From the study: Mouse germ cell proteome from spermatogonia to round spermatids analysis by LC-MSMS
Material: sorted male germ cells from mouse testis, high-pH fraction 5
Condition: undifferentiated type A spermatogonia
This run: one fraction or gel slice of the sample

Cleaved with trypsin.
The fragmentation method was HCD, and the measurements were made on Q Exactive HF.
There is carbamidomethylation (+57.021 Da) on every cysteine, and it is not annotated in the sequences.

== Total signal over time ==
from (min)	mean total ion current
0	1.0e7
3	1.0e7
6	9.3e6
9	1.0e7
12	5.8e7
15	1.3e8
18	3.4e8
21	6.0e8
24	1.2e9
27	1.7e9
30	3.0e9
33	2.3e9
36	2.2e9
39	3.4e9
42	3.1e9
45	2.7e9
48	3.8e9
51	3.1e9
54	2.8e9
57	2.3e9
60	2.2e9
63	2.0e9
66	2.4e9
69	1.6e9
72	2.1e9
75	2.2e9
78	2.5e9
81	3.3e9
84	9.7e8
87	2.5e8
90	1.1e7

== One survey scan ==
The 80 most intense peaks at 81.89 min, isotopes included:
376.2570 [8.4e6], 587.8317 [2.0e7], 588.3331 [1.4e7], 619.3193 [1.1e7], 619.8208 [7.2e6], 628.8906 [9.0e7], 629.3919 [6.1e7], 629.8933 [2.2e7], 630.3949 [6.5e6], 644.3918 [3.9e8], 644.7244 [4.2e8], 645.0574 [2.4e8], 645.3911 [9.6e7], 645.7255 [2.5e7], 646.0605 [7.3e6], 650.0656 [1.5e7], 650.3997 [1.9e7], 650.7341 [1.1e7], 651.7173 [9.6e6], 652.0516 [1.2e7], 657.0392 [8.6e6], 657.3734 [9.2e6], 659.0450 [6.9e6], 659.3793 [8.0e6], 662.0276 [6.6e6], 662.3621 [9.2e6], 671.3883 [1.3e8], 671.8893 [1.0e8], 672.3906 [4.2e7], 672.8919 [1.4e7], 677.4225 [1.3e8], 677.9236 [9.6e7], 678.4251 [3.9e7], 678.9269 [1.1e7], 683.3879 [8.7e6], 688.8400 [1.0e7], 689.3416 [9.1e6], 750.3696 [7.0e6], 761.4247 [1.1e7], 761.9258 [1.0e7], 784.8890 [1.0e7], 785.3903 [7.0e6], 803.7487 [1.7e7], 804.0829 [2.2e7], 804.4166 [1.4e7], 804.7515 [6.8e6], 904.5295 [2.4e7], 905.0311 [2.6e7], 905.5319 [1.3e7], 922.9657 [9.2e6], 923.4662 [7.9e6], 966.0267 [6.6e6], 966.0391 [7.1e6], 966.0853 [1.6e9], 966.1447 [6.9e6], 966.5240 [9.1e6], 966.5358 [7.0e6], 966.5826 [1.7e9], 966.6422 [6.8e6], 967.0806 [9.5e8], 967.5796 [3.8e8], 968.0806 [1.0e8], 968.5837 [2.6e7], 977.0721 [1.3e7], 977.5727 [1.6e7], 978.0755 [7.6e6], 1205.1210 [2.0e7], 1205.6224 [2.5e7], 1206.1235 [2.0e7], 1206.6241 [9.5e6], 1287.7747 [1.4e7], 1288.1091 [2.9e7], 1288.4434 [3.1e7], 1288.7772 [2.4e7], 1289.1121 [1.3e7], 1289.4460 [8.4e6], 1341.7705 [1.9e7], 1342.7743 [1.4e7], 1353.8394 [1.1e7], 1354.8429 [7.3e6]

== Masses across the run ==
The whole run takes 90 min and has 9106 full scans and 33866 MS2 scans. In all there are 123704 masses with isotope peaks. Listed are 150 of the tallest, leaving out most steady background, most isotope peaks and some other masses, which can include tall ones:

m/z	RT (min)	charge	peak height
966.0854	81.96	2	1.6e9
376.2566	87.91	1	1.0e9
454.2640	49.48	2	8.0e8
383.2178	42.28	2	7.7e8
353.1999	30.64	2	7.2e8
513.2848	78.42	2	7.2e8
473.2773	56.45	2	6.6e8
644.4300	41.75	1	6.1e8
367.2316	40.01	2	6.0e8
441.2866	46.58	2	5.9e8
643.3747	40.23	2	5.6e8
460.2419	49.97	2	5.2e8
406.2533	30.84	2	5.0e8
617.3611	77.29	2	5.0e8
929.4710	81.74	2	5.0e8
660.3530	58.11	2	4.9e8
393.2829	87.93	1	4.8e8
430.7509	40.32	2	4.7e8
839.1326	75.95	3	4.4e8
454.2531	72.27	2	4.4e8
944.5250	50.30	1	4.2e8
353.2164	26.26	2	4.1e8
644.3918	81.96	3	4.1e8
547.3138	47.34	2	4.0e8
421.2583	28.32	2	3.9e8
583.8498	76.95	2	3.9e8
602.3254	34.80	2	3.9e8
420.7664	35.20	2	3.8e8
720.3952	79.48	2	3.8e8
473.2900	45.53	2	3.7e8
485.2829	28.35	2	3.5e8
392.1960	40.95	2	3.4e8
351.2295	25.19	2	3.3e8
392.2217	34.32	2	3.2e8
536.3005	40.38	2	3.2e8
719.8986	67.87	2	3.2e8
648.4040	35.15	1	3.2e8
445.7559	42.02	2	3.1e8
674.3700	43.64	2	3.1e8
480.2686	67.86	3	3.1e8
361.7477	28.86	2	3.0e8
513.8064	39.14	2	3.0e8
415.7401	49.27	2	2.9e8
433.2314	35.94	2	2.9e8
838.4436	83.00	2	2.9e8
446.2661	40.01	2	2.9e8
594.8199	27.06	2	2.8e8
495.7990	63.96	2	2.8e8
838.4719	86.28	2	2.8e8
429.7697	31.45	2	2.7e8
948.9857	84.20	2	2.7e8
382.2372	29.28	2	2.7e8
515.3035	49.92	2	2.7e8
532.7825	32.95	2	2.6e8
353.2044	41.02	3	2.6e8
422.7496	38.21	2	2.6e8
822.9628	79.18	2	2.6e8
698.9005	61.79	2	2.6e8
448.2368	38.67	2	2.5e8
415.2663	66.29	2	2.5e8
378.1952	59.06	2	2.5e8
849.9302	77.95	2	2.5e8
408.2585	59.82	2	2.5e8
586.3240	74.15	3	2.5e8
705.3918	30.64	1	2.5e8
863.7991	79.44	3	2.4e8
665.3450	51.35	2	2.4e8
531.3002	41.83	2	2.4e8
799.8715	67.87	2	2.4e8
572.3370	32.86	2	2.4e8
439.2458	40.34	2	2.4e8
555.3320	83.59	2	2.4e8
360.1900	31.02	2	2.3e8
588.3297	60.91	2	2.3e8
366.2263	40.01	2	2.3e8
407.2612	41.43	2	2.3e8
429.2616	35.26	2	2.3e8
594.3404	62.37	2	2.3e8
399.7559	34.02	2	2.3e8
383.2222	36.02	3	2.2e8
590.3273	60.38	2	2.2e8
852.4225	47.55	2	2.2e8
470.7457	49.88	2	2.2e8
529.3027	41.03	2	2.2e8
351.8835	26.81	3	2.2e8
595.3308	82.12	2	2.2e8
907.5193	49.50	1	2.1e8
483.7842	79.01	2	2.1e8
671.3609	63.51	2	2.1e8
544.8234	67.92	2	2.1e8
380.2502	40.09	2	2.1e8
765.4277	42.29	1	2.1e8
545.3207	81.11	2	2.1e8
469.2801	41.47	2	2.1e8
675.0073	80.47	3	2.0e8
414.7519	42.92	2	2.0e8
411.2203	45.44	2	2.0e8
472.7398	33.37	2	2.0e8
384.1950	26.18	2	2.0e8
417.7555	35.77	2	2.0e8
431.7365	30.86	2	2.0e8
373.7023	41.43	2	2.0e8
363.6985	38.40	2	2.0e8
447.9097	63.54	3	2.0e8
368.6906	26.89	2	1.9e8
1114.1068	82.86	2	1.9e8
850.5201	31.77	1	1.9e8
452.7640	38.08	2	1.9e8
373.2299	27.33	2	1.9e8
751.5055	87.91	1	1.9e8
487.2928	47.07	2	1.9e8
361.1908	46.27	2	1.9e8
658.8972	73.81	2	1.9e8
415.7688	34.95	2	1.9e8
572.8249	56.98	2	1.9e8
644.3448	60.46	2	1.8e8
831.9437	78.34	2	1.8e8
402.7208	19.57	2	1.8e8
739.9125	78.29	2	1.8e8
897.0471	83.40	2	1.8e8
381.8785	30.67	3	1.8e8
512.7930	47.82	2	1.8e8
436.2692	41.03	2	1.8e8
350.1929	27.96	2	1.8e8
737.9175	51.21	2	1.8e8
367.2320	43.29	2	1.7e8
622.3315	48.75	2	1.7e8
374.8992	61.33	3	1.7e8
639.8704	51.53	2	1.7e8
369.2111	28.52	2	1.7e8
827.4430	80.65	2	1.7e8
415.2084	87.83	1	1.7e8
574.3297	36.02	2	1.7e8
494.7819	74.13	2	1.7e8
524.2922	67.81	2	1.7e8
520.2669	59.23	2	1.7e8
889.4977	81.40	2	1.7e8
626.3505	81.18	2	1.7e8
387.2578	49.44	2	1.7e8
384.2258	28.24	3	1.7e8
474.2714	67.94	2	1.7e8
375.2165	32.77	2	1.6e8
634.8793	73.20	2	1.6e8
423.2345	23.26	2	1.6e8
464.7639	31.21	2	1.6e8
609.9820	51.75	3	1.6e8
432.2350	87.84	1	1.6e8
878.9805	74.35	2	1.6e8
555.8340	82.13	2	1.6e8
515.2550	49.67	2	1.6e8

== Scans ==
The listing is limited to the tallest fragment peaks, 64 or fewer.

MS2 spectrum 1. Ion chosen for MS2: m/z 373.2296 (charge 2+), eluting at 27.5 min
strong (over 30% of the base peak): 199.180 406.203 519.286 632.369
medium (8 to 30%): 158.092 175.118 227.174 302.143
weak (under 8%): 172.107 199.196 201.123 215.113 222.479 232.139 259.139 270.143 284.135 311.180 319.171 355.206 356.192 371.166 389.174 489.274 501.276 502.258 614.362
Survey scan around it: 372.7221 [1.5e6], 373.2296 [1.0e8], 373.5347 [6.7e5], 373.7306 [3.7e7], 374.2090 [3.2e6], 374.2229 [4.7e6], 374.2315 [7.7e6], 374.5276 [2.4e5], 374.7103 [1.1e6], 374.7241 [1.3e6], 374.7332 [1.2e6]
Explained peaks:
158.092: y1-NH3
175.118: y1
199.180: a2
201.123: internal-LS
215.113: y2-NH3
227.174: b2
232.139: y2
302.143: y3-NH3
319.171: y3
389.174: y4-NH3
406.203: y4
501.276: y5-H2O
502.258: y5-NH3
519.286: y5
614.362: y6-H2O
632.369: y6
Leading candidate: ILLSSGR [secure]

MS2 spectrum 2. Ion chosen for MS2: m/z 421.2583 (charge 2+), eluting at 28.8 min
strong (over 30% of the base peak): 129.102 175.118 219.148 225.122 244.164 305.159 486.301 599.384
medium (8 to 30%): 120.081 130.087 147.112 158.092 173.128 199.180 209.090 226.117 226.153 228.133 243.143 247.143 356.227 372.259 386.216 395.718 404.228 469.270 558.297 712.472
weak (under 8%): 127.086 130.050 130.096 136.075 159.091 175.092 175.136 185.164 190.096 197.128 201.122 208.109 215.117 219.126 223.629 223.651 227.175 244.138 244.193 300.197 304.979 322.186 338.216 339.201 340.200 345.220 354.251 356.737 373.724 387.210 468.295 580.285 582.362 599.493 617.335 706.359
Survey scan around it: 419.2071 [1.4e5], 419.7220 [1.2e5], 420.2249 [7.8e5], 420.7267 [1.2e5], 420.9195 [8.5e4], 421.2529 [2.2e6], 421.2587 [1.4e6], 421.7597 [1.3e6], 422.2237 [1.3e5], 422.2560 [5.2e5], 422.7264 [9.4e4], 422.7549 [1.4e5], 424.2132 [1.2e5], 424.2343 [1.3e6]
Explained peaks:
129.102: y1-H2O
130.050: b1
130.087: y1-NH3
147.112: y1
225.122: b2-H2O
226.153: y2-H2O
244.164: y2
300.197: y5++
339.201: b6-H2O++
354.251: y3-H2O
356.227: internal-LNK
356.737: y6++
372.259: y3
469.270: y4-NH3
486.301: y4
582.362: y5-NH3
599.384: y5
712.472: y6
Leading candidate: (ac)-SLLNKPK [secure]

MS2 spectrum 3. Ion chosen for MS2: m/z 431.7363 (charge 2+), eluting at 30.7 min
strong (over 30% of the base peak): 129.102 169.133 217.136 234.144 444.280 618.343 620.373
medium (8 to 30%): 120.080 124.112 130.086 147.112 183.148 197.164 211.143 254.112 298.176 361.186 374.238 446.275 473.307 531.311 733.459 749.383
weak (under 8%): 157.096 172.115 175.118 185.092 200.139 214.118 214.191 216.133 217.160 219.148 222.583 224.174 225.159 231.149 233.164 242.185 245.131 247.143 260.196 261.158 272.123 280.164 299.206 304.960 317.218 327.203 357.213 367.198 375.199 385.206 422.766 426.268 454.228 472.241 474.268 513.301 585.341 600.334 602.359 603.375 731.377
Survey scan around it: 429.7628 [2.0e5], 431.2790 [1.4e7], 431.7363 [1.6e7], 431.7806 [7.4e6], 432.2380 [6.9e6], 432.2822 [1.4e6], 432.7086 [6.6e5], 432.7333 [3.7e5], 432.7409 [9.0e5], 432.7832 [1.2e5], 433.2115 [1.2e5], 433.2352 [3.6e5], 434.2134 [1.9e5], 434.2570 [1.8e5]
Explained peaks:
129.102: y1-H2O
130.086: y1-NH3
147.112: y1
216.133: y2-H2O
217.136: a2
234.144: y2
245.131: b2
254.112: internal-SSP-H2O
272.123: internal-SSP
280.164: internal-SPL-H2O
298.176: internal-SPL
375.199: y7++
385.206: internal-SSPL
426.268: y4-H2O
444.280: y4
513.301: y5-H2O
531.311: y5
600.334: y6-H2O
618.343: y6
731.377: y7-H2O
749.383: y7
Leading candidate: IMSSPLSK [secure]

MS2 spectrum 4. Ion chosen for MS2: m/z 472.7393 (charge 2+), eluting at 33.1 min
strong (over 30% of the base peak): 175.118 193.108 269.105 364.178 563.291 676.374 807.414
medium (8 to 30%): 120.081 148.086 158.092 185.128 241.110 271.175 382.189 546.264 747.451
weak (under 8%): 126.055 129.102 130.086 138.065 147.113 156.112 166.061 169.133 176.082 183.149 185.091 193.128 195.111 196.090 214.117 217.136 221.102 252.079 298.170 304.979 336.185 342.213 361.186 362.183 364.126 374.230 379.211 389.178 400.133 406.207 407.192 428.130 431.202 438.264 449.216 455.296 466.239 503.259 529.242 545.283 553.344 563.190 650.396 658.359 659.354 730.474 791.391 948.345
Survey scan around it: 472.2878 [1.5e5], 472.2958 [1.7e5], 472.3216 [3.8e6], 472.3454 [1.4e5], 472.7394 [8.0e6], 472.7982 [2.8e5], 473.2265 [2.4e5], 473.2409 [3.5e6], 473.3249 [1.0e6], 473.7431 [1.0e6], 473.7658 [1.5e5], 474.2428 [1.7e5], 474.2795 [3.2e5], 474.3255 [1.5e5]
Explained peaks:
120.081: immonium F
158.092: y1-NH3
175.118: y1
185.091: internal-PS
241.110: a2
269.105: b2
362.183: y3-NH3
364.178: b3-H2O
379.211: y3
382.189: b3
389.178: internal-PSGF
449.216: y4-NH3
466.239: y4
545.283: y5-H2O
546.264: y5-NH3
563.291: y5
658.359: y6-H2O
659.354: y6-NH3
676.374: y6
807.414: y7
Leading candidate: HMLPSGFR [secure]

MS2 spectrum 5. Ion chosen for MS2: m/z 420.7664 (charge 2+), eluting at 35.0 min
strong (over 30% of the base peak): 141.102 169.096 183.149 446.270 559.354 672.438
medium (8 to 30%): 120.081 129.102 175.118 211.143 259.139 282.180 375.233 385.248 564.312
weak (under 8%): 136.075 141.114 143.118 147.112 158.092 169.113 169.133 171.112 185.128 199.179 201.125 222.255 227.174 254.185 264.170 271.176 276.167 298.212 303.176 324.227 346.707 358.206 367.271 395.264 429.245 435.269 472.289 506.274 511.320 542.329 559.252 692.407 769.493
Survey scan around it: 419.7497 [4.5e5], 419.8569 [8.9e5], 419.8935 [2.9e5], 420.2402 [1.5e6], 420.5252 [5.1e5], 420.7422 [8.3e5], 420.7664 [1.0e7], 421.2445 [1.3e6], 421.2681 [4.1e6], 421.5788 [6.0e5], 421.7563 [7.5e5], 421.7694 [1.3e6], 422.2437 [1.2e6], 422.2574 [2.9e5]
Explained peaks:
141.102: a2
143.118: internal-AV-CO
158.092: y1-NH3
169.096: b2
171.112: internal-AV
175.118: y1
183.149: internal-PI-CO
185.128: internal-IA
199.179: internal-II-CO
201.125: internal-VT
211.143: internal-PI
227.174: internal-II
254.185: a3
259.139: y2-NH3
264.170: b3-H2O
271.176: y5-H2O++
276.167: y2
282.180: b3
298.212: internal-IIA
324.227: internal-PII
358.206: y3-NH3
367.271: a4
375.233: y3
385.248: y7++
395.264: b4
429.245: y4-NH3
446.270: y4
542.329: y5-NH3
559.354: y5
672.438: y6
769.493: y7
Leading candidate: APIIAVTR [secure]

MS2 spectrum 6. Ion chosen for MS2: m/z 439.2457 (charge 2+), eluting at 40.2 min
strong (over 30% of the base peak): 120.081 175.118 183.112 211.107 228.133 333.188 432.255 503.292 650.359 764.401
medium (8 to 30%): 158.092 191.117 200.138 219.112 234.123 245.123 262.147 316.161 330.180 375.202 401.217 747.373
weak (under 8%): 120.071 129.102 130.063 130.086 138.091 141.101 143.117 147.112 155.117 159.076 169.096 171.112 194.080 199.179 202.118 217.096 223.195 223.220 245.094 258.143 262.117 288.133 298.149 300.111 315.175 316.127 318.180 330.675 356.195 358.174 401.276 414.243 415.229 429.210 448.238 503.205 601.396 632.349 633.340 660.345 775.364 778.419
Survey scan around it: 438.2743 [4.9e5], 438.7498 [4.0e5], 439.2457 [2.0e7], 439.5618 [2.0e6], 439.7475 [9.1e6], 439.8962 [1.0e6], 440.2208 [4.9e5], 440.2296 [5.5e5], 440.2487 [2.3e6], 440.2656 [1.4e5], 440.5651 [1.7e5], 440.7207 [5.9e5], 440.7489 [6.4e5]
Explained peaks:
120.081: immonium F
143.117: internal-AV-CO
158.092: y1-NH3
159.076: internal-AS
171.112: internal-AV
175.118: y1
191.117: internal-FA-CO
200.138: a2
211.107: b2-NH3
219.112: internal-FA
228.133: b2
234.123: internal-NF-CO
245.123: y2-NH3
258.143: internal-VAS
262.117: internal-NF
262.147: y2
315.175: y3-H2O
316.161: y3-NH3
318.180: internal-FAV
333.188: y3
358.174: b3-NH3
375.202: b3
414.243: y4-H2O
415.229: y4-NH3
429.210: b4-NH3
432.255: y4
503.292: y5
632.349: y6-H2O
650.359: y6
747.373: y7-NH3
764.401: y7
Leading candidate: LNFAVASR [secure]

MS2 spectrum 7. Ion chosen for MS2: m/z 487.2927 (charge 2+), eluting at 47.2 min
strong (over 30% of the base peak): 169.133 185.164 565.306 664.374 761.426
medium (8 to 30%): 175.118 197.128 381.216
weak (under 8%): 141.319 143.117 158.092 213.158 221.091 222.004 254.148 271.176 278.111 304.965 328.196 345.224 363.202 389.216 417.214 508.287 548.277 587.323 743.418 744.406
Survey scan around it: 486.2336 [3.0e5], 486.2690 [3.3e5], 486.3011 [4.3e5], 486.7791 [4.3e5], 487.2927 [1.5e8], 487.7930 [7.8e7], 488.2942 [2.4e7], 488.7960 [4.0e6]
Explained peaks:
158.092: y1-NH3
169.133: internal-VP-CO
175.118: y1
185.164: a2
197.128: internal-VP
213.158: b2
221.091: internal-GY
254.148: internal-PVG
271.176: y2-NH3
278.111: internal-GYG
328.196: y3-NH3
345.224: y3
381.216: y7++
417.214: internal-PVGY
508.287: y4
548.277: y5-NH3
565.306: y5
664.374: y6
744.406: y7-NH3
761.426: y7
Leading candidate: LVPVGYGIR [secure]

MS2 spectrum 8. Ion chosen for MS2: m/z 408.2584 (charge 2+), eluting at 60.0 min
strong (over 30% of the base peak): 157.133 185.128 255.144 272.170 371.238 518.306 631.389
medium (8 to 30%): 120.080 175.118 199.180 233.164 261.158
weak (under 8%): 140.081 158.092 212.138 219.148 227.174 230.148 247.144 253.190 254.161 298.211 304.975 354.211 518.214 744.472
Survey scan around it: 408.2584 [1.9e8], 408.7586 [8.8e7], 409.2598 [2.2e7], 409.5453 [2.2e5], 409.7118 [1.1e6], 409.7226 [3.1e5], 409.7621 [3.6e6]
Explained peaks:
120.080: immonium F
157.133: a2
158.092: y1-NH3
175.118: y1
185.128: b2
199.180: internal-LL-CO
219.148: internal-FV-CO
227.174: internal-LL
233.164: internal-LF-CO
247.144: internal-FV
254.161: y2-H2O
255.144: y2-NH3
261.158: internal-LF
272.170: y2
298.211: b3
354.211: y3-NH3
371.238: y3
518.306: y4
631.389: y5
744.472: y6
Leading candidate: ALLFVPR [secure]

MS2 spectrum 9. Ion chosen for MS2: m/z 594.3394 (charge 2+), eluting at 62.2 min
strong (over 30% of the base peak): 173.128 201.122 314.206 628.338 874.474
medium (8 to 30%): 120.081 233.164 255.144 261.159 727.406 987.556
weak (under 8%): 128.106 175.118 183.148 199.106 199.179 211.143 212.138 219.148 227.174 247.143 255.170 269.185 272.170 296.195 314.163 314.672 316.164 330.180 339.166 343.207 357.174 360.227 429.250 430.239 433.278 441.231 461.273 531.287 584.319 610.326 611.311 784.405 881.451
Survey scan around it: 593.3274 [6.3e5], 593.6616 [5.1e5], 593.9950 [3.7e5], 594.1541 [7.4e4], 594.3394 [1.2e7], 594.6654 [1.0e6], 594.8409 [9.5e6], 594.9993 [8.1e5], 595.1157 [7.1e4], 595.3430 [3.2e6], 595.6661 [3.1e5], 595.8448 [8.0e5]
Explained peaks:
120.081: immonium F
173.128: a2
175.118: y1
199.106: internal-PT
199.179: internal-IL-CO
201.122: b2
219.148: internal-FV-CO
227.174: internal-IL
233.164: internal-LF-CO
247.143: internal-FV
255.144: y2-NH3
261.159: internal-LF
272.170: y2
296.195: b3-H2O
314.206: b3
314.672: y6++
343.207: y3
357.174: internal-PTSA
360.227: internal-LFV
430.239: y4
433.278: a4
461.273: b4
531.287: y5
610.326: y6-H2O
611.311: y6-NH3
628.338: y6
727.406: y7
874.474: y8
987.556: y9
Leading candidate: SILFVPTSAPR [secure]

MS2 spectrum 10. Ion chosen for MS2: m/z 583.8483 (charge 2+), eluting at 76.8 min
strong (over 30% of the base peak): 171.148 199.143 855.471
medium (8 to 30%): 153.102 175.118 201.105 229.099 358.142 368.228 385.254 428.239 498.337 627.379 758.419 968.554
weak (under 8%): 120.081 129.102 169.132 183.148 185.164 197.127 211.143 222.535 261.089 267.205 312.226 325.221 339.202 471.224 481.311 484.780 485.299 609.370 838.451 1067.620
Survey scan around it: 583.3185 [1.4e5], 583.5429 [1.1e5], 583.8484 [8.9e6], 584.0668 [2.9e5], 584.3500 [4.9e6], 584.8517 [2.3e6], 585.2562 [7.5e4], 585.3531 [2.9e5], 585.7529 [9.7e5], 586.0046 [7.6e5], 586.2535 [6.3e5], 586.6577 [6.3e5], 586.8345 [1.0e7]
Explained peaks:
171.148: a2
175.118: y1
183.148: internal-LP-CO
199.143: b2
201.105: internal-PM-CO
211.143: internal-LP
229.099: internal-PM
261.089: internal-ME
312.226: b3
358.142: internal-PME
368.228: y3-NH3
385.254: y3
428.239: y7++
471.224: internal-LPME
481.311: y4-NH3
484.780: y8++
498.337: y4
609.370: y5-H2O
627.379: y5
758.419: y6
838.451: y7-NH3
855.471: y7
968.554: y8
1067.620: y9
Leading candidate: VVLPMELPIR [secure]

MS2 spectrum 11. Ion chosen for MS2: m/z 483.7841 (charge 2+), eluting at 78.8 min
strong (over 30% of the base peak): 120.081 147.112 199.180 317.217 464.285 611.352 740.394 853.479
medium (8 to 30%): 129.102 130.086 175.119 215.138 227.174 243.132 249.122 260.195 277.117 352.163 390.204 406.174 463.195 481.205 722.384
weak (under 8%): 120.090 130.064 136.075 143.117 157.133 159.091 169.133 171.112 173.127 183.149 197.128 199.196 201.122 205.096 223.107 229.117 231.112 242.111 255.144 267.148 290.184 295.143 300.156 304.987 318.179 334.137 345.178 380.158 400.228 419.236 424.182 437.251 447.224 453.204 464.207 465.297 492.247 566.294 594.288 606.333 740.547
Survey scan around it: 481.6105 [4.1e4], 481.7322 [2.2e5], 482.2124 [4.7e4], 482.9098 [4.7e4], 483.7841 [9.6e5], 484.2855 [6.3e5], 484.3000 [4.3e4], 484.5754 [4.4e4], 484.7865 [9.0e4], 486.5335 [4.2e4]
Explained peaks:
120.081: immonium F
129.102: y1-H2O
130.086: y1-NH3
143.117: internal-GL-CO
147.112: y1
171.112: internal-GL
199.180: a2
205.096: internal-FG
215.138: internal-LE-CO
227.174: b2
243.132: internal-LE
249.122: internal-EF-CO
260.195: y2
267.148: internal-FF-CO
277.117: internal-EF
295.143: internal-FF
317.217: y3
318.179: internal-FGL
352.163: internal-FFG
406.174: internal-EFF-H2O
424.182: internal-EFF
464.285: y4
481.205: internal-EFFG
611.352: y5
722.384: y6-H2O
740.394: y6
853.479: y7
Leading candidate: ILEFFGLK [secure]

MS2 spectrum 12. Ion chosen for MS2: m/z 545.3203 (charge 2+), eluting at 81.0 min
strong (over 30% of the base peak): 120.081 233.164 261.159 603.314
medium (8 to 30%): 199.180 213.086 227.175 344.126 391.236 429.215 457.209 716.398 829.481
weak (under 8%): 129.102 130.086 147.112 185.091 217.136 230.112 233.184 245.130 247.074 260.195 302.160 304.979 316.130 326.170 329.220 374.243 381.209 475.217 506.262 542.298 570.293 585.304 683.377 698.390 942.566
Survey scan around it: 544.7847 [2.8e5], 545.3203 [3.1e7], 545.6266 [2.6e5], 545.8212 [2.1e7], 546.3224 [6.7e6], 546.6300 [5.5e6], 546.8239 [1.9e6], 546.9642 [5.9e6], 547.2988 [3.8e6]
Explained peaks:
120.081: immonium F
129.102: y1-H2O
130.086: y1-NH3
147.112: y1
185.091: internal-PD-CO
199.180: internal-LI-CO
213.086: internal-PD
217.136: internal-ML-CO
227.175: internal-LI
233.164: a2
245.130: internal-ML
247.074: internal-DM
260.195: y2
261.159: b2
302.160: y5++
326.170: internal-LPD
344.126: internal-PDM
374.243: b3
391.236: y3
457.209: internal-LPDM
506.262: y4
585.304: y5-H2O
603.314: y5
698.390: y6-H2O
716.398: y6
829.481: y7
942.566: y8
Leading candidate: FLILPDMLK [secure]

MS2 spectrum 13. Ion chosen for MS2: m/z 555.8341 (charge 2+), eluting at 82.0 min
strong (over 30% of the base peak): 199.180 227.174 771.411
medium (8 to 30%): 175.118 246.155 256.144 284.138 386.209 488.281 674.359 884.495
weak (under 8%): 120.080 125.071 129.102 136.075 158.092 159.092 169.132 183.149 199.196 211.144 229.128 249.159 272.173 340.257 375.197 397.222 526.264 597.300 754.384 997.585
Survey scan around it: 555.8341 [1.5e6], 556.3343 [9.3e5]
Explained peaks:
158.092: y1-NH3
159.092: immonium W
175.118: y1
183.149: internal-LP-CO
199.180: a2
211.144: internal-LP
227.174: b2
229.128: y2-NH3
246.155: y2
256.144: internal-PW-CO
284.138: internal-PW
340.257: b3
375.197: y3
386.209: y6++
397.222: internal-LPW
488.281: y4
526.264: internal-PWLE
597.300: internal-PWLEA
674.359: y5
754.384: y6-NH3
771.411: y6
884.495: y7
997.585: y8
Leading candidate: LLLPWLEAR [secure]

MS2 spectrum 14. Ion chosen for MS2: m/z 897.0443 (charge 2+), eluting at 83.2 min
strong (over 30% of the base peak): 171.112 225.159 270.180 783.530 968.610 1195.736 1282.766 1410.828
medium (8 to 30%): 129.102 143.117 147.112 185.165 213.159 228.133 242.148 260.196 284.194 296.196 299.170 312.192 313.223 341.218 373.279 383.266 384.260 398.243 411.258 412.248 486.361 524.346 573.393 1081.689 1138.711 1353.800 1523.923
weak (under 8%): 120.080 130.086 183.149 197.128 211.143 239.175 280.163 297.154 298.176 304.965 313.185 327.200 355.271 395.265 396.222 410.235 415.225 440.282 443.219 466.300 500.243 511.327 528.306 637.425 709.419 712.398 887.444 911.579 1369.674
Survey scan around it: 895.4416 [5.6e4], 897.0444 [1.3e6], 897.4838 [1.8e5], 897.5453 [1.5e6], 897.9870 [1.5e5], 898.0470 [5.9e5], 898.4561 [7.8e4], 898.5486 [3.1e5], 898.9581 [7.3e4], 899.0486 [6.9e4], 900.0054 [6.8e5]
Explained peaks:
129.102: y1-H2O
130.086: y1-NH3
143.117: a2
147.112: y1
171.112: b2
183.149: internal-PL-CO
185.165: internal-VL-CO
211.143: internal-PL
213.159: internal-VL
228.133: internal-GGI
242.148: internal-LGA
260.196: y2
270.180: b3
280.163: internal-PLS-H2O
284.194: internal-AVL
298.176: internal-PLS
299.170: internal-IGQ
341.218: internal-AVLG
355.271: y3-H2O
373.279: y3
383.266: b4
396.222: internal-IGQP
411.258: internal-PLSL
440.282: b5
486.361: y4
511.327: b6
524.346: internal-PLSLL
573.393: y5
637.425: internal-PLSLLL
712.398: b9
783.530: y7
911.579: y8
968.610: y9
1081.689: y10
1138.711: y11
1195.736: y12
1282.766: y13
1353.800: y14
1410.828: y15
1523.923: y16
Leading candidate: VAVLGASGGIGQPLSLLLK [secure]

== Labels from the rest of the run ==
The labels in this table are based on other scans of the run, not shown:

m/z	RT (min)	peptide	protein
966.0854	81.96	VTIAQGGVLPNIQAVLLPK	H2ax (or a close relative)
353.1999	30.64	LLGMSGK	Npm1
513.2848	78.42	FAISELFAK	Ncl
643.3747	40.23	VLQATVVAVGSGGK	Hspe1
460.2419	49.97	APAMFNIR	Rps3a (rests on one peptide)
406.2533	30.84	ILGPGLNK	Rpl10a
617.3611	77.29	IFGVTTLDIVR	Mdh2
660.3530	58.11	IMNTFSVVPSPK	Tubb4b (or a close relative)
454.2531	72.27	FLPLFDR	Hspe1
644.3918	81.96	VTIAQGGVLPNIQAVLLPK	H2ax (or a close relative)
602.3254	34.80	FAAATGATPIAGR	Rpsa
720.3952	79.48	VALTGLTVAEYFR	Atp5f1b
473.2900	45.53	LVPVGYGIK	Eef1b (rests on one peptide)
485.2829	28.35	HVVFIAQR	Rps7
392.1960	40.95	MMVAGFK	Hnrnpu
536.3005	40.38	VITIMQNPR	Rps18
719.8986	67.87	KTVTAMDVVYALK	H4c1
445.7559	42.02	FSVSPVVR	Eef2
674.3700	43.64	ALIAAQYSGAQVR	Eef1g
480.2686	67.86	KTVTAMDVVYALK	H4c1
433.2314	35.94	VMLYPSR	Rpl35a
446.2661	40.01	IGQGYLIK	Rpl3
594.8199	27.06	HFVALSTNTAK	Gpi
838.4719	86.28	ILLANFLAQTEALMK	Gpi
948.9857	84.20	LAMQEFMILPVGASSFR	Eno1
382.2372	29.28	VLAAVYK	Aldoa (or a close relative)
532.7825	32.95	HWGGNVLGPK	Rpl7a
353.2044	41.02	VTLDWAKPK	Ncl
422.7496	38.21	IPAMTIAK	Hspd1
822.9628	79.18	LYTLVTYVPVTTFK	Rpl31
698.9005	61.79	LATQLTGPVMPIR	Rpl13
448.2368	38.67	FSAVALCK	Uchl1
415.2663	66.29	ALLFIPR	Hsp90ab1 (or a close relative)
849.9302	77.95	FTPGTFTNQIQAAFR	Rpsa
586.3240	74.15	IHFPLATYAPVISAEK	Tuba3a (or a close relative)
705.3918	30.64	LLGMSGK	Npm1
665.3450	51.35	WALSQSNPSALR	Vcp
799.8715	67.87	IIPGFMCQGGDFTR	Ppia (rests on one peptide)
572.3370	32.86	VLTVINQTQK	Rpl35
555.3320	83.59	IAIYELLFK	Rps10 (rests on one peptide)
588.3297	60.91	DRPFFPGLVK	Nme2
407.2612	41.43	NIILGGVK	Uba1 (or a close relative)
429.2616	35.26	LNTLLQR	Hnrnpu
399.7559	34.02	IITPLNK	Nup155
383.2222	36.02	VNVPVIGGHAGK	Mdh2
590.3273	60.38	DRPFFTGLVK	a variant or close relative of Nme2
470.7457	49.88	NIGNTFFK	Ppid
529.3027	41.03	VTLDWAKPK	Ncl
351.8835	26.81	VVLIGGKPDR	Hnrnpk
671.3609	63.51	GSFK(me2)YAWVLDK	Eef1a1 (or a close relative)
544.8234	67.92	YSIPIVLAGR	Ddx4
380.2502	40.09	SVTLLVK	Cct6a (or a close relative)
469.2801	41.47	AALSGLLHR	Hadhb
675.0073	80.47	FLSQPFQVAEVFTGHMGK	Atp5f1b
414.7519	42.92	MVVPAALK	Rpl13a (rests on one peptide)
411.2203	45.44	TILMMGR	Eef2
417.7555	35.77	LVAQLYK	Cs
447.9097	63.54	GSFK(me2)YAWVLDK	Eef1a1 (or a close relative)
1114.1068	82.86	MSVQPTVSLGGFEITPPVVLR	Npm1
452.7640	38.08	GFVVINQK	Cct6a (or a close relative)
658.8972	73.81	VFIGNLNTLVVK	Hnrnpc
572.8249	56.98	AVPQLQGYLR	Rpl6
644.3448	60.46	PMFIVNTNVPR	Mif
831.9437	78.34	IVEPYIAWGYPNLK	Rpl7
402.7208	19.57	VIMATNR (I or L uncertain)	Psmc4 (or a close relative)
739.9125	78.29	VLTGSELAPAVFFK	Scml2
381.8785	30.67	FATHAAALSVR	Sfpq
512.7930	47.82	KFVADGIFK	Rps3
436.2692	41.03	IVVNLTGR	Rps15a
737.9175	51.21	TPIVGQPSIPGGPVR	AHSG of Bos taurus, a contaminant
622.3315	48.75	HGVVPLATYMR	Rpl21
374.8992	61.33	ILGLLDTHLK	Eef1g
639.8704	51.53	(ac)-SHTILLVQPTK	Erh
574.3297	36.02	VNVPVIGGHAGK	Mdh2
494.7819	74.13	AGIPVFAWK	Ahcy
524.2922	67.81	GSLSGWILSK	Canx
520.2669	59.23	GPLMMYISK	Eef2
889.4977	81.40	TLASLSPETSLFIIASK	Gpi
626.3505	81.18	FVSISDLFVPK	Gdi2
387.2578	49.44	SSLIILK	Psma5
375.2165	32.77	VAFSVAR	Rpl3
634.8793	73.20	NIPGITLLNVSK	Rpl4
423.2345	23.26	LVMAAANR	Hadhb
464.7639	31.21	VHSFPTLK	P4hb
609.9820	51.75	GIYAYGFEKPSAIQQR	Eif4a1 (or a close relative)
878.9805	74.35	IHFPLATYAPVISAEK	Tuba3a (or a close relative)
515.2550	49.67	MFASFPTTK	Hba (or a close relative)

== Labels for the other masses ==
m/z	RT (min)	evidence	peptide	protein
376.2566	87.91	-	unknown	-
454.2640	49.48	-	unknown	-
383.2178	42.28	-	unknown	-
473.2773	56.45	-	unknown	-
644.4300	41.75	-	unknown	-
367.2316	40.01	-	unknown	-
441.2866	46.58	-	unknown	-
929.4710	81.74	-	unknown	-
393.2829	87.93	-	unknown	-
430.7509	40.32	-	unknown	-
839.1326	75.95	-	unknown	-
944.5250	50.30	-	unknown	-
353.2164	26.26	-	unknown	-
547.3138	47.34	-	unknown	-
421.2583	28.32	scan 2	(ac)-SLLNKPK	Snrpd2
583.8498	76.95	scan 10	VVLPMELPIR	Mtco2
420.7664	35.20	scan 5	APIIAVTR	Pkm
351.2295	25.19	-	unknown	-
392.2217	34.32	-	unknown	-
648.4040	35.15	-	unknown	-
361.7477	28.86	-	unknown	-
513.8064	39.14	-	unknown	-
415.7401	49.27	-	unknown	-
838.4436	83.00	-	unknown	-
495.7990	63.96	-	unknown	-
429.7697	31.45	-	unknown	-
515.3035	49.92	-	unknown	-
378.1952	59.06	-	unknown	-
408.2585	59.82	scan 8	ALLFVPR	Hsp90aa1
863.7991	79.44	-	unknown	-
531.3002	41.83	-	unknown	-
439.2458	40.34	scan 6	LNFAVASR	Pdia3
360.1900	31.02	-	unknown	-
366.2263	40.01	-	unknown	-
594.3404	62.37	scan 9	SILFVPTSAPR	Hsp90b1
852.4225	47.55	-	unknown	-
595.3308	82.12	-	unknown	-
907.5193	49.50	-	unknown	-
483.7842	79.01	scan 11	ILEFFGLK	P4hb
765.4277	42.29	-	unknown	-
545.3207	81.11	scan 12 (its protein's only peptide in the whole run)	FLILPDMLK	Snrpd3 (rests on one peptide)
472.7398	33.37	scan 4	HMLPSGFR	Rpl32
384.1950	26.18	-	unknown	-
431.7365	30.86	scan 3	IMSSPLSK	Rpl26
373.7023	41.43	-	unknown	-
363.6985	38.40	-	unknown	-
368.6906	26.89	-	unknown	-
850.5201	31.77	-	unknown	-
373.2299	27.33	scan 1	ILLSSGR	Cct2
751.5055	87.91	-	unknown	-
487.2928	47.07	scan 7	LVPVGYGIR	Eef1d
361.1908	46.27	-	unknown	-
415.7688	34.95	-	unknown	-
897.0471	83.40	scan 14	VAVLGASGGIGQPLSLLLK	Mdh2
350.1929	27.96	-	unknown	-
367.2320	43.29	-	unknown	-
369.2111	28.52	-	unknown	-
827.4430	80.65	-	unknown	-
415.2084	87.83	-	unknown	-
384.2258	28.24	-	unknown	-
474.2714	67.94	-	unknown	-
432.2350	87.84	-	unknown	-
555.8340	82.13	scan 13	LLLPWLEAR	Cltc

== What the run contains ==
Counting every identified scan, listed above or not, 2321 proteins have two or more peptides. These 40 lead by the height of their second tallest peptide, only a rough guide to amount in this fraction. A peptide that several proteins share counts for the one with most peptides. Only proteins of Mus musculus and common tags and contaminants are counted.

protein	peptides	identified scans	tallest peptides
Histone H2AX (H2ax, P27661) (or a close relative)	9	92	2.1e9 1.6e9 1.6e9
Tubulin beta-4B chain (Tubb4b, P68372)	39	69	9.3e8 4.9e8 1.2e8
10 kDa heat shock protein, mitochondrial (Hspe1, Q64433)	4	9	5.6e8 4.4e8 8.0e7
Glyceraldehyde-3-phosphate dehydrogenase (Gapdh, P16858)	14	35	6.6e8 3.5e8 4.3e7
Nucleolin (Ncl, P09405)	11	17	7.2e8 3.3e8 2.6e8
ATP synthase F(1) complex catalytic subunit beta, mitochondrial (Atp5f1b, P56480)	10	20	3.8e8 3.2e8 2.0e8
Glucose-6-phosphate isomerase (Gpi, P06745)	13	30	2.8e8 2.8e8 1.7e8
Small ribosomal subunit protein uS2 (Rpsa, P14206)	6	15	3.9e8 2.5e8 4.1e7
Ubiquitin carboxyl-terminal hydrolase isozyme L1 (Uchl1, Q9R0P9)	5	8	5.3e8 2.5e8 9.3e6
Nucleoside diphosphate kinase B (Nme2, Q01768)	8	26	4.4e8 2.3e8 2.2e8
Heterogeneous nuclear ribonucleoprotein U (Hnrnpu, Q8VEK3)	10	24	3.4e8 2.3e8 1.5e8
Malate dehydrogenase, mitochondrial (Mdh2, P08249)	8	24	5.0e8 2.2e8 1.8e8
Elongation factor 1-alpha 1 (Eef1a1, P10126)	14	49	1.1e9 2.1e8 8.6e7
Elongation factor 2 (Eef2, P58252)	17	37	3.1e8 2.0e8 1.7e8
T-complex protein 1 subunit beta (Cct2, P80314)	13	32	1.9e8 1.9e8 1.3e8
60 kDa heat shock protein, mitochondrial (Hspd1, P63038)	11	23	2.6e8 1.9e8 1.2e8
Nucleophosmin (Npm1, Q61937)	6	19	7.2e8 1.9e8 1.2e8
T-complex protein 1 subunit zeta (Cct6a, P80317)	6	6	2.1e8 1.9e8 1.7e7
Transitional endoplasmic reticulum ATPase (Vcp, Q01853)	19	43	2.4e8 1.7e8 1.3e8
Elongation factor 1-gamma (Eef1g, Q9D8N0)	7	20	3.1e8 1.7e8 4.2e7
Alpha-enolase (Eno1, P17182)	5	18	2.7e8 1.6e8 1.7e7
Large ribosomal subunit protein uL3 (Rpl3, P27659)	7	16	2.9e8 1.6e8 1.3e8
Endoplasmin (Hsp90b1, P08113)	8	13	2.3e8 1.6e8 1.3e8
Protein disulfide-isomerase (P4hb, P09103)	6	11	2.1e8 1.6e8 5.0e7
Large ribosomal subunit protein uL4 (Rpl4, Q9D8E6)	6	10	1.7e8 1.6e8 8.4e7
Trifunctional enzyme subunit beta, mitochondrial (Hadhb, Q99JY0)	5	7	2.1e8 1.6e8 7.9e7
Histone H4 (H4c1, P62806)	10	42	3.2e8 1.5e8 9.6e7
Heat shock protein HSP 90-beta (Hsp90ab1, P11499)	9	18	2.5e8 1.4e8 4.8e7
Citrate synthase, mitochondrial (Cs, Q9CZU6)	10	16	2.0e8 1.4e8 1.3e8
Heterogeneous nuclear ribonucleoprotein K (Hnrnpk, P61979)	11	33	2.2e8 1.3e8 5.5e7
Ubiquitin-like modifier-activating enzyme 1 (Uba1, Q02053)	12	29	2.3e8 1.3e8 1.3e8
Poly [ADP-ribose] polymerase (Parp1, Q921K2)	8	19	1.4e8 1.3e8 9.6e7
T-complex protein 1 subunit eta (Cct7, P80313)	8	14	1.5e8 1.3e8 5.3e7
Large ribosomal subunit protein uL30 (Rpl7, P14148)	8	11	1.8e8 1.3e8 3.6e7
Peroxiredoxin-1 (Prdx1, P35700)	6	21	2.5e8 1.2e8 2.8e7
Pyruvate kinase PKM (Pkm, P52480)	11	19	3.8e8 1.2e8 7.9e7
Eukaryotic initiation factor 4A-I (Eif4a1, P60843)	9	17	1.6e8 1.2e8 9.3e7
Large ribosomal subunit protein eL6 (Rpl6, P47911)	8	14	1.9e8 1.2e8 3.7e7
Small ribosomal subunit protein uS17 (Rps11, P62281)	6	10	1.8e8 1.2e8 2.4e7
Galectin-1 (Lgals1, P16045)	3	9	1.3e8 1.2e8 1.4e5

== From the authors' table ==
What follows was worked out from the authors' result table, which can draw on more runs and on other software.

Protein levels across nine stages of mouse spermatogenesis, from undifferentiated spermatogonia to round spermatids (1 to 242 of 6555)

Male germ cells were isolated from mouse testis at nine successive stages of spermatogenesis. The stages run from undifferentiated type A spermatogonia through the substages of meiotic prophase I (leptotene, zygotene, early, mid and late pachytene, early and late diplotene) to haploid round spermatids. Each population's whole-cell proteome was measured by label-free mass spectrometry, so the profile follows how germ-cell proteins rise and fall as cells enter meiosis and begin to build sperm.

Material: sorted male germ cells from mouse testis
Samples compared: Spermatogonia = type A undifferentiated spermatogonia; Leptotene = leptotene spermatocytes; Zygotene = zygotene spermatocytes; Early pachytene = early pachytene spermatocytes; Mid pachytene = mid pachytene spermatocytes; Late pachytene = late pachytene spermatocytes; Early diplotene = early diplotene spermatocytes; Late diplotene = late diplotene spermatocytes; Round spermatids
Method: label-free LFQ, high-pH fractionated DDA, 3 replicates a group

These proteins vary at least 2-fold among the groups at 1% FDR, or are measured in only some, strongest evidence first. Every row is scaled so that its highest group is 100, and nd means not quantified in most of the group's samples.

gene	name	Spermatogonia	Leptotene	Zygotene	Early pachytene	Mid pachytene	Late pachytene	Early diplotene	Late diplotene	Round spermatids
Rsph1	Radial spoke head 1 homolog	<1	<1	2	12	47	71	92	98	100
Fbp1	Fructose-1,6-bisphosphatase 1	<1	<1	<1	<1	25	55	75	100	54
Sycp2	Synaptonemal complex protein 2	<1	10	86	100	83	84	89	98	40
Ldhc	L-lactate dehydrogenase C chain	<1	2	4	4	27	47	71	90	100
Acsl6	Long-chain-fatty-acid--CoA ligase 6	<1	<1	1	4	15	37	53	100	99
Efhc1	EF-hand domain-containing protein 1	<1	<1	<1	<1	8	32	37	58	100
Tdrd6	Tudor domain-containing protein 6	<1	<1	<1	<1	3	16	51	94	100
Hsf5	Heat shock factor protein 5	<1	<1	<1	12	57	70	87	100	70
Dnah17	Dynein axonemal heavy chain 17	<1	<1	<1	<1	7	34	59	86	100
Tekt4	Tektin-4	nd	nd	<1	<1	<1	2	2	19	100
Crybg3	Beta/gamma crystallin domain-containing protein 3	<1	2	1	<1	15	53	80	100	81
Piwil1	Piwi-like protein 1	<1	1	<1	3	31	59	80	100	75
Ccdc39	Coiled-coil domain-containing protein 39	<1	nd	<1	<1	17	32	49	100	81
Sox30	Transcription factor SOX-30	<1	<1	4	24	57	68	100	85	87
Lrrc23	Leucine-rich repeat-containing protein 23	<1	<1	<1	<1	10	45	53	91	100
Dpep3	Dipeptidase 3	<1	28	88	100	55	42	40	50	45
Lcp1	Plastin-2	100	6	3	3	<1	<1	<1	<1	<1
Sptbn1	Spectrin beta chain, non-erythrocytic 1	100	48	37	28	8	2	<1	3	27
Cfap52	Cilia- and flagella-associated protein 52	<1	<1	<1	<1	19	44	68	79	100
Dnali1	Axonemal dynein light intermediate polypeptide 1	<1	nd	<1	<1	10	32	60	85	100
Esrp1	Epithelial splicing regulatory protein 1	100	22	22	24	47	54	59	49	<1
Adam32	Disintegrin and metalloproteinase domain-containing protein 32	<1	<1	<1	<1	14	44	77	93	100
Spag16	Sperm-associated antigen 16 protein	<1	<1	<1	<1	14	48	81	92	100
Mgat4d	Alpha-1,3-mannosyl-glycoprotein 4-beta-N-acetylglucosaminyltransferase-like protein MGAT4D	nd	<1	<1	2	31	59	66	100	66
Slc2a3	Solute carrier family 2, facilitated glucose transporter member 3	<1	2	3	5	12	24	51	100	87
Tex101	Testis-expressed protein 101	<1	13	94	100	85	45	18	27	31
Iqcd	Dynein regulatory complex protein 10	<1	nd	<1	<1	38	67	92	100	75
Clgn	Calmegin	<1	3	5	13	34	64	78	100	94
Sh3gl3	Endophilin-A3	<1	1	1	4	14	56	79	100	90
Q9D9C7	Uncharacterized protein C3orf62 homolog	<1	<1	2	19	68	75	87	100	28
Drc1	Dynein regulatory complex protein 1	<1	<1	<1	<1	3	24	44	59	100
Cct6b	T-complex protein 1 subunit zeta-2	<1	<1	<1	<1	10	18	40	100	78
Lrrc46	Leucine-rich repeat-containing protein 46	<1	1	<1	2	22	44	54	65	100
Sycp3	Synaptonemal complex protein 3	<1	13	77	100	68	62	62	79	30
Kif9	Kinesin-like protein KIF9	<1	nd	nd	<1	2	12	22	59	100
Tagln2	Transgelin-2	100	8	5	5	2	<1	<1	<1	2
Cfap36	Cilia- and flagella-associated protein 36	1	3	4	9	23	37	46	68	100
Ero1b	ERO1-like protein beta	<1	13	71	72	52	93	90	100	94
Ttc12	Tetratricopeptide repeat protein 12	<1	<1	<1	3	42	52	98	100	81
Actl7b	Actin-like protein 7B	nd	<1	<1	<1	3	5	8	14	100
Cat	Catalase	100	73	39	30	4	<1	<1	<1	12
Tekt1	Tektin-1	<1	nd	nd	3	17	29	54	100	97
Baz1a	Bromodomain adjacent to zinc finger domain protein 1A	1	9	9	5	17	47	88	100	46
Cers3	Ceramide synthase 3	nd	<1	3	23	76	100	73	50	35
Galnt3	Polypeptide N-acetylgalactosaminyltransferase 3	3	<1	<1	<1	2	26	38	100	84
Pbp2	Phosphatidylethanolamine-binding protein 2	nd	<1	<1	<1	4	11	45	94	100
Jarid2	Protein Jumonji	41	35	84	100	23	3	<1	nd	1
Gstt3	Glutathione S-transferase theta-3	<1	<1	<1	<1	10	24	61	85	100
Crat	Carnitine O-acetyltransferase	2	4	6	11	21	31	63	100	90
Mcam	Cell surface glycoprotein MUC18	100	56	77	55	6	<1	<1	<1	<1
Tesmin	Tesmin	<1	<1	9	28	90	100	46	39	39
Pdha2	Pyruvate dehydrogenase E1 component subunit alpha, testis-specific form, mitochondrial	2	2	4	14	43	62	91	100	72
Ubtf	Nucleolar transcription factor 1	100	59	60	33	5	<1	<1	<1	3
Armc3	Armadillo repeat-containing protein 3	<1	nd	<1	<1	10	16	24	40	100
Usp3	Ubiquitin carboxyl-terminal hydrolase 3	53	47	100	59	12	5	<1	<1	5
Fn1	Fibronectin	<1	40	56	100	29	11	8	29	79
Adam2	Disintegrin and metalloproteinase domain-containing protein 2	nd	<1	2	9	27	47	71	94	100
Ugt8	2-hydroxyacylsphingosine 1-beta-galactosyltransferase	<1	31	100	46	<1	nd	nd	nd	1
Nup210l	Nuclear pore membrane glycoprotein 210-like	<1	<1	5	6	14	32	62	99	100
Acyp1	Acylphosphatase-1	1	2	4	6	30	45	96	96	100
Tdrd1	Tudor domain-containing protein 1	9	5	2	16	77	98	100	78	48
Dmrt1	Doublesex- and mab-3-related transcription factor 1	100	35	3	5	1	nd	<1	nd	1
Serpinh1	Serpin H1	100	2	1	2	<1	<1	<1	<1	1
Pfkp	ATP-dependent 6-phosphofructokinase, platelet type	8	1	3	2	2	13	36	63	100
Asrgl1	Isoaspartyl peptidase/L-asparaginase	2	2	3	6	31	59	73	88	100
Meig1	Meiosis-expressed gene 1 protein	nd	1	4	26	92	100	84	60	74
Oga	Protein O-GlcNAcase	100	47	26	25	3	1	<1	<1	2
Zmynd10	Zinc finger MYND domain-containing protein 10	nd	<1	<1	5	36	78	100	99	96
Dnah8	Dynein axonemal heavy chain 8	<1	<1	1	1	28	57	94	88	100
Riox2	Ribosomal oxygenase 2	92	100	33	23	12	3	<1	<1	4
Acrv1	Acrosomal protein SP-10	<1	nd	nd	nd	<1	<1	<1	<1	100
Tkfc	Triokinase/FMN cyclase	3	4	4	9	49	58	91	100	88
Tsga8	Testis-specific gene A8 protein	nd	<1	nd	nd	nd	<1	1	2	100
Dnai1	Dynein axonemal intermediate chain 1	<1	<1	<1	1	19	29	12	58	100
Plin3	Perilipin-3	100	14	5	4	2	<1	<1	<1	3
Ctsb	Cathepsin B	100	50	29	24	6	2	2	<1	3
Dnaaf1	Dynein axonemal assembly factor 1	nd	<1	2	3	22	46	59	77	100
Nudt18	8-oxo-dGDP phosphatase NUDT18	nd	<1	2	3	6	20	40	59	100
Ehmt1	Histone-lysine N-methyltransferase EHMT1	75	100	22	18	2	<1	<1	<1	1
Acr	Acrosin	nd	<1	<1	3	9	12	17	23	100
Cfap251	Cilia- and flagella-associated protein 251	nd	nd	<1	<1	11	33	100	35	40
Msn	Moesin	100	6	3	3	<1	<1	<1	2	<1
Actn1	Alpha-actinin-1	100	8	4	4	<1	<1	<1	<1	2
Nherf1	Na(+)/H(+) exchange regulatory cofactor NHE-RF1	100	3	2	7	4	<1	<1	<1	26
Hk2	Hexokinase-2	100	7	4	7	1	<1	<1	<1	2
Catsperb	Cation channel sperm-associated auxiliary subunit beta	nd	nd	<1	<1	1	30	57	100	88
Idh2	Isocitrate dehydrogenase [NADP], mitochondrial	100	3	1	1	<1	nd	<1	<1	2
Ssh2	Protein phosphatase Slingshot homolog 2	2	5	6	8	25	49	75	100	66
Zcwpw1	Zinc finger CW-type PWWP domain protein 1	<1	79	100	56	4	<1	nd	<1	2
Rrm2	Ribonucleoside-diphosphate reductase subunit M2	20	100	31	6	<1	<1	<1	1	1
Ropn1l	Ropporin-1-like protein	<1	<1	3	7	37	65	60	78	100
Glb1l3	Beta-galactosidase-1-like protein 3	<1	<1	38	100	35	2	<1	nd	2
Cep72	Centrosomal protein of 72 kDa	3	6	11	22	68	92	97	100	82
Anxa5	Annexin A5	100	6	3	4	2	<1	<1	<1	3
Dync2h1	Cytoplasmic dynein 2 heavy chain 1	4	3	6	13	53	78	97	100	77
Capg	Macrophage-capping protein	100	6	5	5	2	2	1	1	2
Adad1	Adenosine deaminase domain-containing protein 1	3	5	19	25	45	69	72	74	100
Shcbp1l	Testicular spindle-associated protein SHCBP1L	<1	<1	<1	<1	13	51	91	100	78
Flnc	Filamin-C	100	<1	<1	<1	<1	<1	<1	<1	<1
Aldh2	Aldehyde dehydrogenase, mitochondrial	100	14	10	11	5	1	3	3	10
Rbm3	RNA-binding protein 3	100	77	14	21	10	2	<1	1	8
Pcca	Propionyl-CoA carboxylase alpha chain, mitochondrial	13	<1	6	19	62	82	97	100	73
Psma8	Proteasome subunit alpha type-8	4	2	8	33	84	71	82	98	100
Armt1	Damage-control phosphatase ARMT1	3	4	5	12	56	70	84	100	89
Cfap161	Cilia- and flagella-associated protein 161	nd	1	1	<1	7	30	50	96	100
Cetn1	Centrin-1	<1	<1	<1	5	38	53	60	100	100
Odad2	Outer dynein arm-docking complex subunit 2	<1	<1	<1	<1	3	35	52	86	100
Tpd52	Tumor protein D52	100	19	15	9	1	<1	<1	<1	2
Dynlt2b	Dynein light chain Tctex-type protein 2B	<1	nd	1	7	30	45	45	100	82
Hells	Lymphocyte-specific helicase	79	100	90	28	12	6	3	2	11
Pde1c	Dual specificity calcium/calmodulin-dependent 3',5'-cyclic nucleotide phosphodiesterase 1C	<1	<1	<1	4	36	45	58	84	100
Spink2	Serine protease inhibitor Kazal-type 2	nd	nd	<1	1	3	12	8	47	100
Myo1b	Unconventional myosin-Ib	78	100	66	37	5	2	<1	nd	<1
Tdrd5	Tudor domain-containing protein 5	3	<1	<1	17	82	100	94	77	39
Ift122	Intraflagellar transport protein 122 homolog	4	5	10	19	59	89	100	97	92
Cimip4	Ciliary microtubule inner protein 4	<1	36	7	<1	<1	<1	nd	<1	100
Elapor1	Endosome/lysosome-associated apoptosis and autophagy regulator 1	nd	<1	3	nd	4	12	35	56	100
Ercc6l	DNA excision repair protein ERCC-6-like	100	35	23	16	2	<1	nd	nd	<1
Tcp11	T-complex protein 11	<1	<1	<1	3	28	65	52	65	100
Anxa6	Annexin A6	100	4	2	3	2	1	<1	1	4
Usp26	Ubiquitin carboxyl-terminal hydrolase 26	100	95	79	61	23	8	2	<1	6
Ttc21b	Tetratricopeptide repeat protein 21B	4	4	4	12	63	86	94	100	78
Tkt	Transketolase	100	10	8	8	5	3	4	3	6
Sycp1	Synaptonemal complex protein 1	3	21	66	100	80	51	29	12	20
Hspa4l	Heat shock 70 kDa protein 4L	4	8	11	15	46	58	74	82	100
Dync2li1	Cytoplasmic dynein 2 light intermediate chain 1	4	2	7	26	67	76	100	87	84
Lmf1	Lipase maturation factor 1	<1	nd	<1	<1	7	25	32	77	100
Ccdc13	Coiled-coil domain-containing protein 13	<1	nd	<1	4	34	56	100	70	72
Mybl1	Myb-related protein A	<1	<1	11	23	31	75	100	96	38
Glul	Glutamine synthetase	100	27	4	6	<1	<1	<1	<1	3
Dpysl2	Dihydropyrimidinase-related protein 2	100	6	4	4	2	<1	<1	<1	5
Akap3	A-kinase anchor protein 3	nd	<1	6	<1	<1	nd	<1	<1	100
Mllt10	Protein AF-10	2	8	10	18	38	51	87	100	66
Znf800	Zinc finger protein 800	<1	8	46	49	52	53	50	100	36
Sdr39u1	Epimerase family protein SDR39U1	4	2	4	13	53	82	97	100	69
Wdr35	WD repeat-containing protein 35	4	5	6	13	69	87	86	100	88
Nab2	NGFI-A-binding protein 2	100	nd	<1	1	<1	<1	<1	2	<1
Dnaaf6	Dynein axonemal assembly factor 6	nd	nd	<1	<1	1	27	100	42	57
Ddx3x	ATP-dependent RNA helicase DDX3X	100	8	8	7	2	1	<1	nd	2
Dmrtc2	Doublesex- and mab-3-related transcription factor C2	nd	<1	<1	17	84	100	89	49	33
Tekt2	Tektin-2	nd	nd	nd	<1	1	4	11	16	100
Sptan1	Spectrin alpha chain, non-erythrocytic 1	100	60	38	27	8	4	3	3	18
Dynlt2	Dynein light chain Tctex-type protein 2	<1	<1	<1	<1	10	28	56	61	100
Spa17	Sperm surface protein Sp17	2	1	4	11	42	63	28	71	100
Ankrd45	Ankyrin repeat domain-containing protein 45	nd	nd	<1	4	33	45	57	100	81
Pycard	Apoptosis-associated speck-like protein containing a CARD	100	4	4	3	<1	<1	<1	nd	<1
Ppp3cc	Serine/threonine-protein phosphatase 2B catalytic subunit gamma isoform	<1	3	5	3	9	31	42	63	100
Odf2	Outer dense fiber protein 2	1	24	13	30	33	39	53	100	77
Phldb1	Pleckstrin homology-like domain family B member 1	100	4	<1	<1	<1	<1	4	<1	8
Eif4a2	Eukaryotic initiation factor 4A-II	4	8	12	31	64	77	94	100	83
Dnaaf2	Protein kintoun	1	3	1	7	44	62	83	100	65
Tprn	Taperin	<1	<1	<1	nd	<1	11	58	72	100
Sugp2	SURP and G-patch domain-containing protein 2	6	4	15	40	81	96	89	100	93
Adi1	Acireductone dioxygenase	45	100	55	39	11	7	2	1	5
Ldha	L-lactate dehydrogenase A chain	29	3	4	5	22	51	73	89	100
Iftap	Intraflagellar transport-associated protein	2	9	17	22	64	76	72	80	100
Ptpdc1	Protein tyrosine phosphatase domain-containing protein 1	3	4	10	11	35	67	84	100	86
Pdlim5	PDZ and LIM domain protein 5	19	76	100	52	6	2	<1	<1	5
Pex11g	Peroxisomal membrane protein 11C	2	1	5	19	40	45	68	48	100
Tekt3	Tektin-3	nd	1	1	<1	<1	6	48	88	100
Arl3	ADP-ribosylation factor-like protein 3	4	4	4	9	27	33	68	73	100
Tex22	Testis-expressed protein 22	nd	nd	<1	<1	<1	13	42	77	100
Rnaset2b/Rnaset2a	Ribonuclease T2-B	19	24	100	98	29	13	5	2	6
Tktl2	Transketolase-like protein 2	8	5	8	30	90	99	100	85	96
Pfkm	ATP-dependent 6-phosphofructokinase, muscle type	25	3	5	5	7	18	42	86	100
Dpysl3	Dihydropyrimidinase-related protein 3	100	33	26	27	3	1	<1	1	94
Q9D454	Uncharacterized protein CXorf49 homolog	<1	3	2	<1	26	37	47	100	70
Pdhb	Pyruvate dehydrogenase E1 component subunit beta, mitochondrial	8	3	6	16	36	59	86	100	81
Pcdh15	Protocadherin-15	<1	18	<1	<1	5	57	100	19	15
Cracd	Capping protein-inhibiting regulator of actin dynamics	<1	<1	<1	<1	15	41	13	48	100
Ndufa4	Cytochrome c oxidase subunit NDUFA4	100	38	58	65	20	7	<1	<1	9
Fbxw5	F-box/WD repeat-containing protein 5	<1	<1	nd	2	21	33	73	100	85
Kctd19	BTB/POZ domain-containing protein KCTD19	<1	<1	8	43	83	97	83	97	100
Mpi	Mannose-6-phosphate isomerase	6	4	3	6	30	43	51	89	100
Nmes1	Normal mucosa of esophagus-specific gene 1 protein	2	2	4	17	41	69	100	87	83
Aldoa	Fructose-bisphosphate aldolase A	100	24	16	13	7	5	5	4	9
Akap13	A-kinase anchor protein 13	100	74	61	23	8	6	<1	<1	2
Radx	RPA-related protein RADX	28	100	34	8	<1	<1	<1	<1	1
Smarcad1	SWI/SNF-related matrix-associated actin-dependent regulator of chromatin subfamily A containing DEAD/H box 1	81	29	100	75	30	14	5	<1	7
Znf541	Zinc finger protein 541	<1	3	14	33	40	45	51	100	75
Crem	cAMP-responsive element modulator	<1	<1	2	9	22	32	18	25	100
Art3	Ecto-ADP-ribosyltransferase 3	nd	<1	4	12	26	34	26	96	100
Rsph9	Radial spoke head protein 9 homolog	<1	<1	<1	<1	4	12	29	16	100
Snx12	Sorting nexin-12	97	100	51	30	9	5	3	2	11
Tyms	Thymidylate synthase	100	61	19	14	2	1	1	1	2
Orc1	Origin recognition complex subunit 1	81	100	<1	8	2	2	<1	<1	2
Sh3bp1	SH3 domain-binding protein 1	100	5	2	<1	<1	<1	<1	<1	nd
Zpbp	Zona pellucida-binding protein 1	nd	2	2	4	2	3	5	8	100
Arid2	AT-rich interactive domain-containing protein 2	17	3	17	37	54	67	93	100	72
Phgdh	D-3-phosphoglycerate dehydrogenase	100	21	12	11	6	4	4	3	6
Cetn4	Centrin-4	<1	<1	2	3	10	21	33	80	100
Irgc	Interferon-inducible GTPase 5	nd	<1	3	2	<1	nd	nd	<1	100
Itpr3	Inositol 1,4,5-trisphosphate-gated calcium channel ITPR3	100	30	32	31	1	<1	<1	<1	<1
Atm	Serine-protein kinase ATM	23	100	89	45	13	8	4	1	7
Dock5	Dedicator of cytokinesis protein 5	100	28	23	9	<1	<1	nd	1	<1
Aldh1a2	Retinal dehydrogenase 2	5	17	29	30	55	68	87	96	100
Znf608	Zinc finger protein 608	nd	<1	<1	<1	41	58	100	98	50
Pnma1	Paraneoplastic antigen Ma1 homolog	nd	nd	<1	2	48	74	97	100	83
Pls3	Plastin-3	100	43	18	12	7	3	3	2	5
Acsbg1	Long-chain-fatty-acid--CoA ligase ACSBG1	100	46	29	42	8	<1	5	4	30
Psat1	Phosphoserine aminotransferase	100	93	66	49	20	11	9	4	15
H1-5	Histone H1.5	100	5	10	9	4	3	4	3	6
Fank1	Fibronectin type 3 and ankyrin repeat domains 1 protein	<1	<1	<1	4	15	33	42	75	100
Acaa2	3-ketoacyl-CoA thiolase, mitochondrial	100	10	11	10	4	2	2	2	7
Sh3d19	SH3 domain-containing protein 19	24	2	nd	<1	42	26	100	35	27
Ift140	Intraflagellar transport protein 140 homolog	7	7	6	10	58	80	92	100	97
Lancl2	LanC-like protein 2	9	4	7	10	38	46	58	86	100
Fmnl3	Formin-like protein 3	46	42	100	28	<1	<1	nd	1	4
Rcn3	Reticulocalbin-3	100	<1	<1	<1	<1	nd	nd	<1	<1
Tead1	Transcriptional enhancer factor TEF-1	<1	nd	<1	<1	nd	100	nd	nd	<1
Meiob	Meiosis-specific with OB domain-containing protein	nd	<1	100	99	35	3	<1	nd	2
Pygl	Glycogen phosphorylase, liver form	100	4	3	4	<1	<1	<1	<1	<1
Exd1	piRNA biogenesis protein EXD1	7	nd	<1	8	53	58	100	68	28
Enah	Protein enabled homolog	100	56	38	28	11	1	nd	<1	46
Rbmyf9/Rbmy	RNA-binding motif protein, Y chromosome, family 9	100	80	73	45	6	1	1	2	4
Boll	Protein boule-like	2	7	3	8	28	48	100	57	49
Ptbp2	Polypyrimidine tract-binding protein 2	5	10	11	15	46	63	71	100	80
Efcab6	EF-hand calcium-binding domain-containing protein 6	<1	nd	nd	<1	<1	7	21	77	100
Setx	Probable helicase senataxin	11	6	24	76	100	91	73	54	41
Utp14a	U3 small nucleolar RNA-associated protein 14 homolog A	76	100	34	35	6	<1	<1	<1	1
Map7d1	MAP7 domain-containing protein 1	100	53	30	43	30	14	6	<1	3
Emd	Emerin	100	84	92	64	9	5	2	<1	8
Ddx25	ATP-dependent RNA helicase DDX25	5	7	6	9	30	46	72	81	100
Myo18a	Unconventional myosin-XVIIIa	100	21	14	12	1	6	14	23	33
Ckb	Creatine kinase B-type	100	14	4	4	<1	<1	nd	<1	2
Suclg2	Succinate--CoA ligase [GDP-forming] subunit beta, mitochondrial	100	12	19	16	10	5	4	2	9
Tuba1a	Tubulin alpha-1A chain	100	14	14	11	3	2	3	3	7
Cgn	Cingulin	30	100	24	17	<1	<1	<1	<1	7
Plod1	Procollagen-lysine,2-oxoglutarate 5-dioxygenase 1	66	100	19	5	<1	nd	<1	<1	<1
Gsn	Gelsolin	100	6	1	4	<1	<1	<1	<1	<1
Cul4b	Cullin-4B	100	63	69	53	18	8	4	3	30
Rbbp7	Histone-binding protein RBBP7	78	100	18	11	3	<1	<1	<1	3
Spata20	Spermatogenesis-associated protein 20	<1	1	7	18	1	<1	<1	4	100
Ift43	Intraflagellar transport protein 43 homolog	<1	2	3	12	62	84	100	86	95
Ecm1	Extracellular matrix protein 1	<1	28	57	100	21	6	4	10	41
Rsph6a	Radial spoke head protein 6 homolog A	<1	nd	<1	<1	1	14	36	85	100
Sh3bgrl	Adapter Sh3bgrl	100	6	5	6	3	1	1	1	4
Hmces	Abasic site processing protein HMCES	38	100	96	75	27	9	5	2	11
Flnb	Filamin-B	100	39	30	20	7	4	1	2	14
Tdrd7	Tudor domain-containing protein 7	6	7	12	12	19	26	46	91	100
Nphp1	Nephrocystin-1	<1	1	7	19	39	35	36	35	100
Nol10	Nucleolar protein 10	45	100	80	39	15	16	4	1	1

Synaptonemal complex and meiotic prophase proteins such as Sycp2, Six6os1 and Tex101 are near zero in spermatogonia and peak around zygotene to early pachytene. Axonemal and flagellar components (Rsph1, Dnah17, Spag16, Drc1, Cfap52) and the sperm-specific lactate dehydrogenase Ldhc climb from mid pachytene and are highest in late diplotene cells or round spermatids, consistent with the sperm tail being prepared before meiosis ends. Each stage appears to come from a single sorted preparation measured repeatedly, so small differences between adjacent stages may partly reflect sorting purity.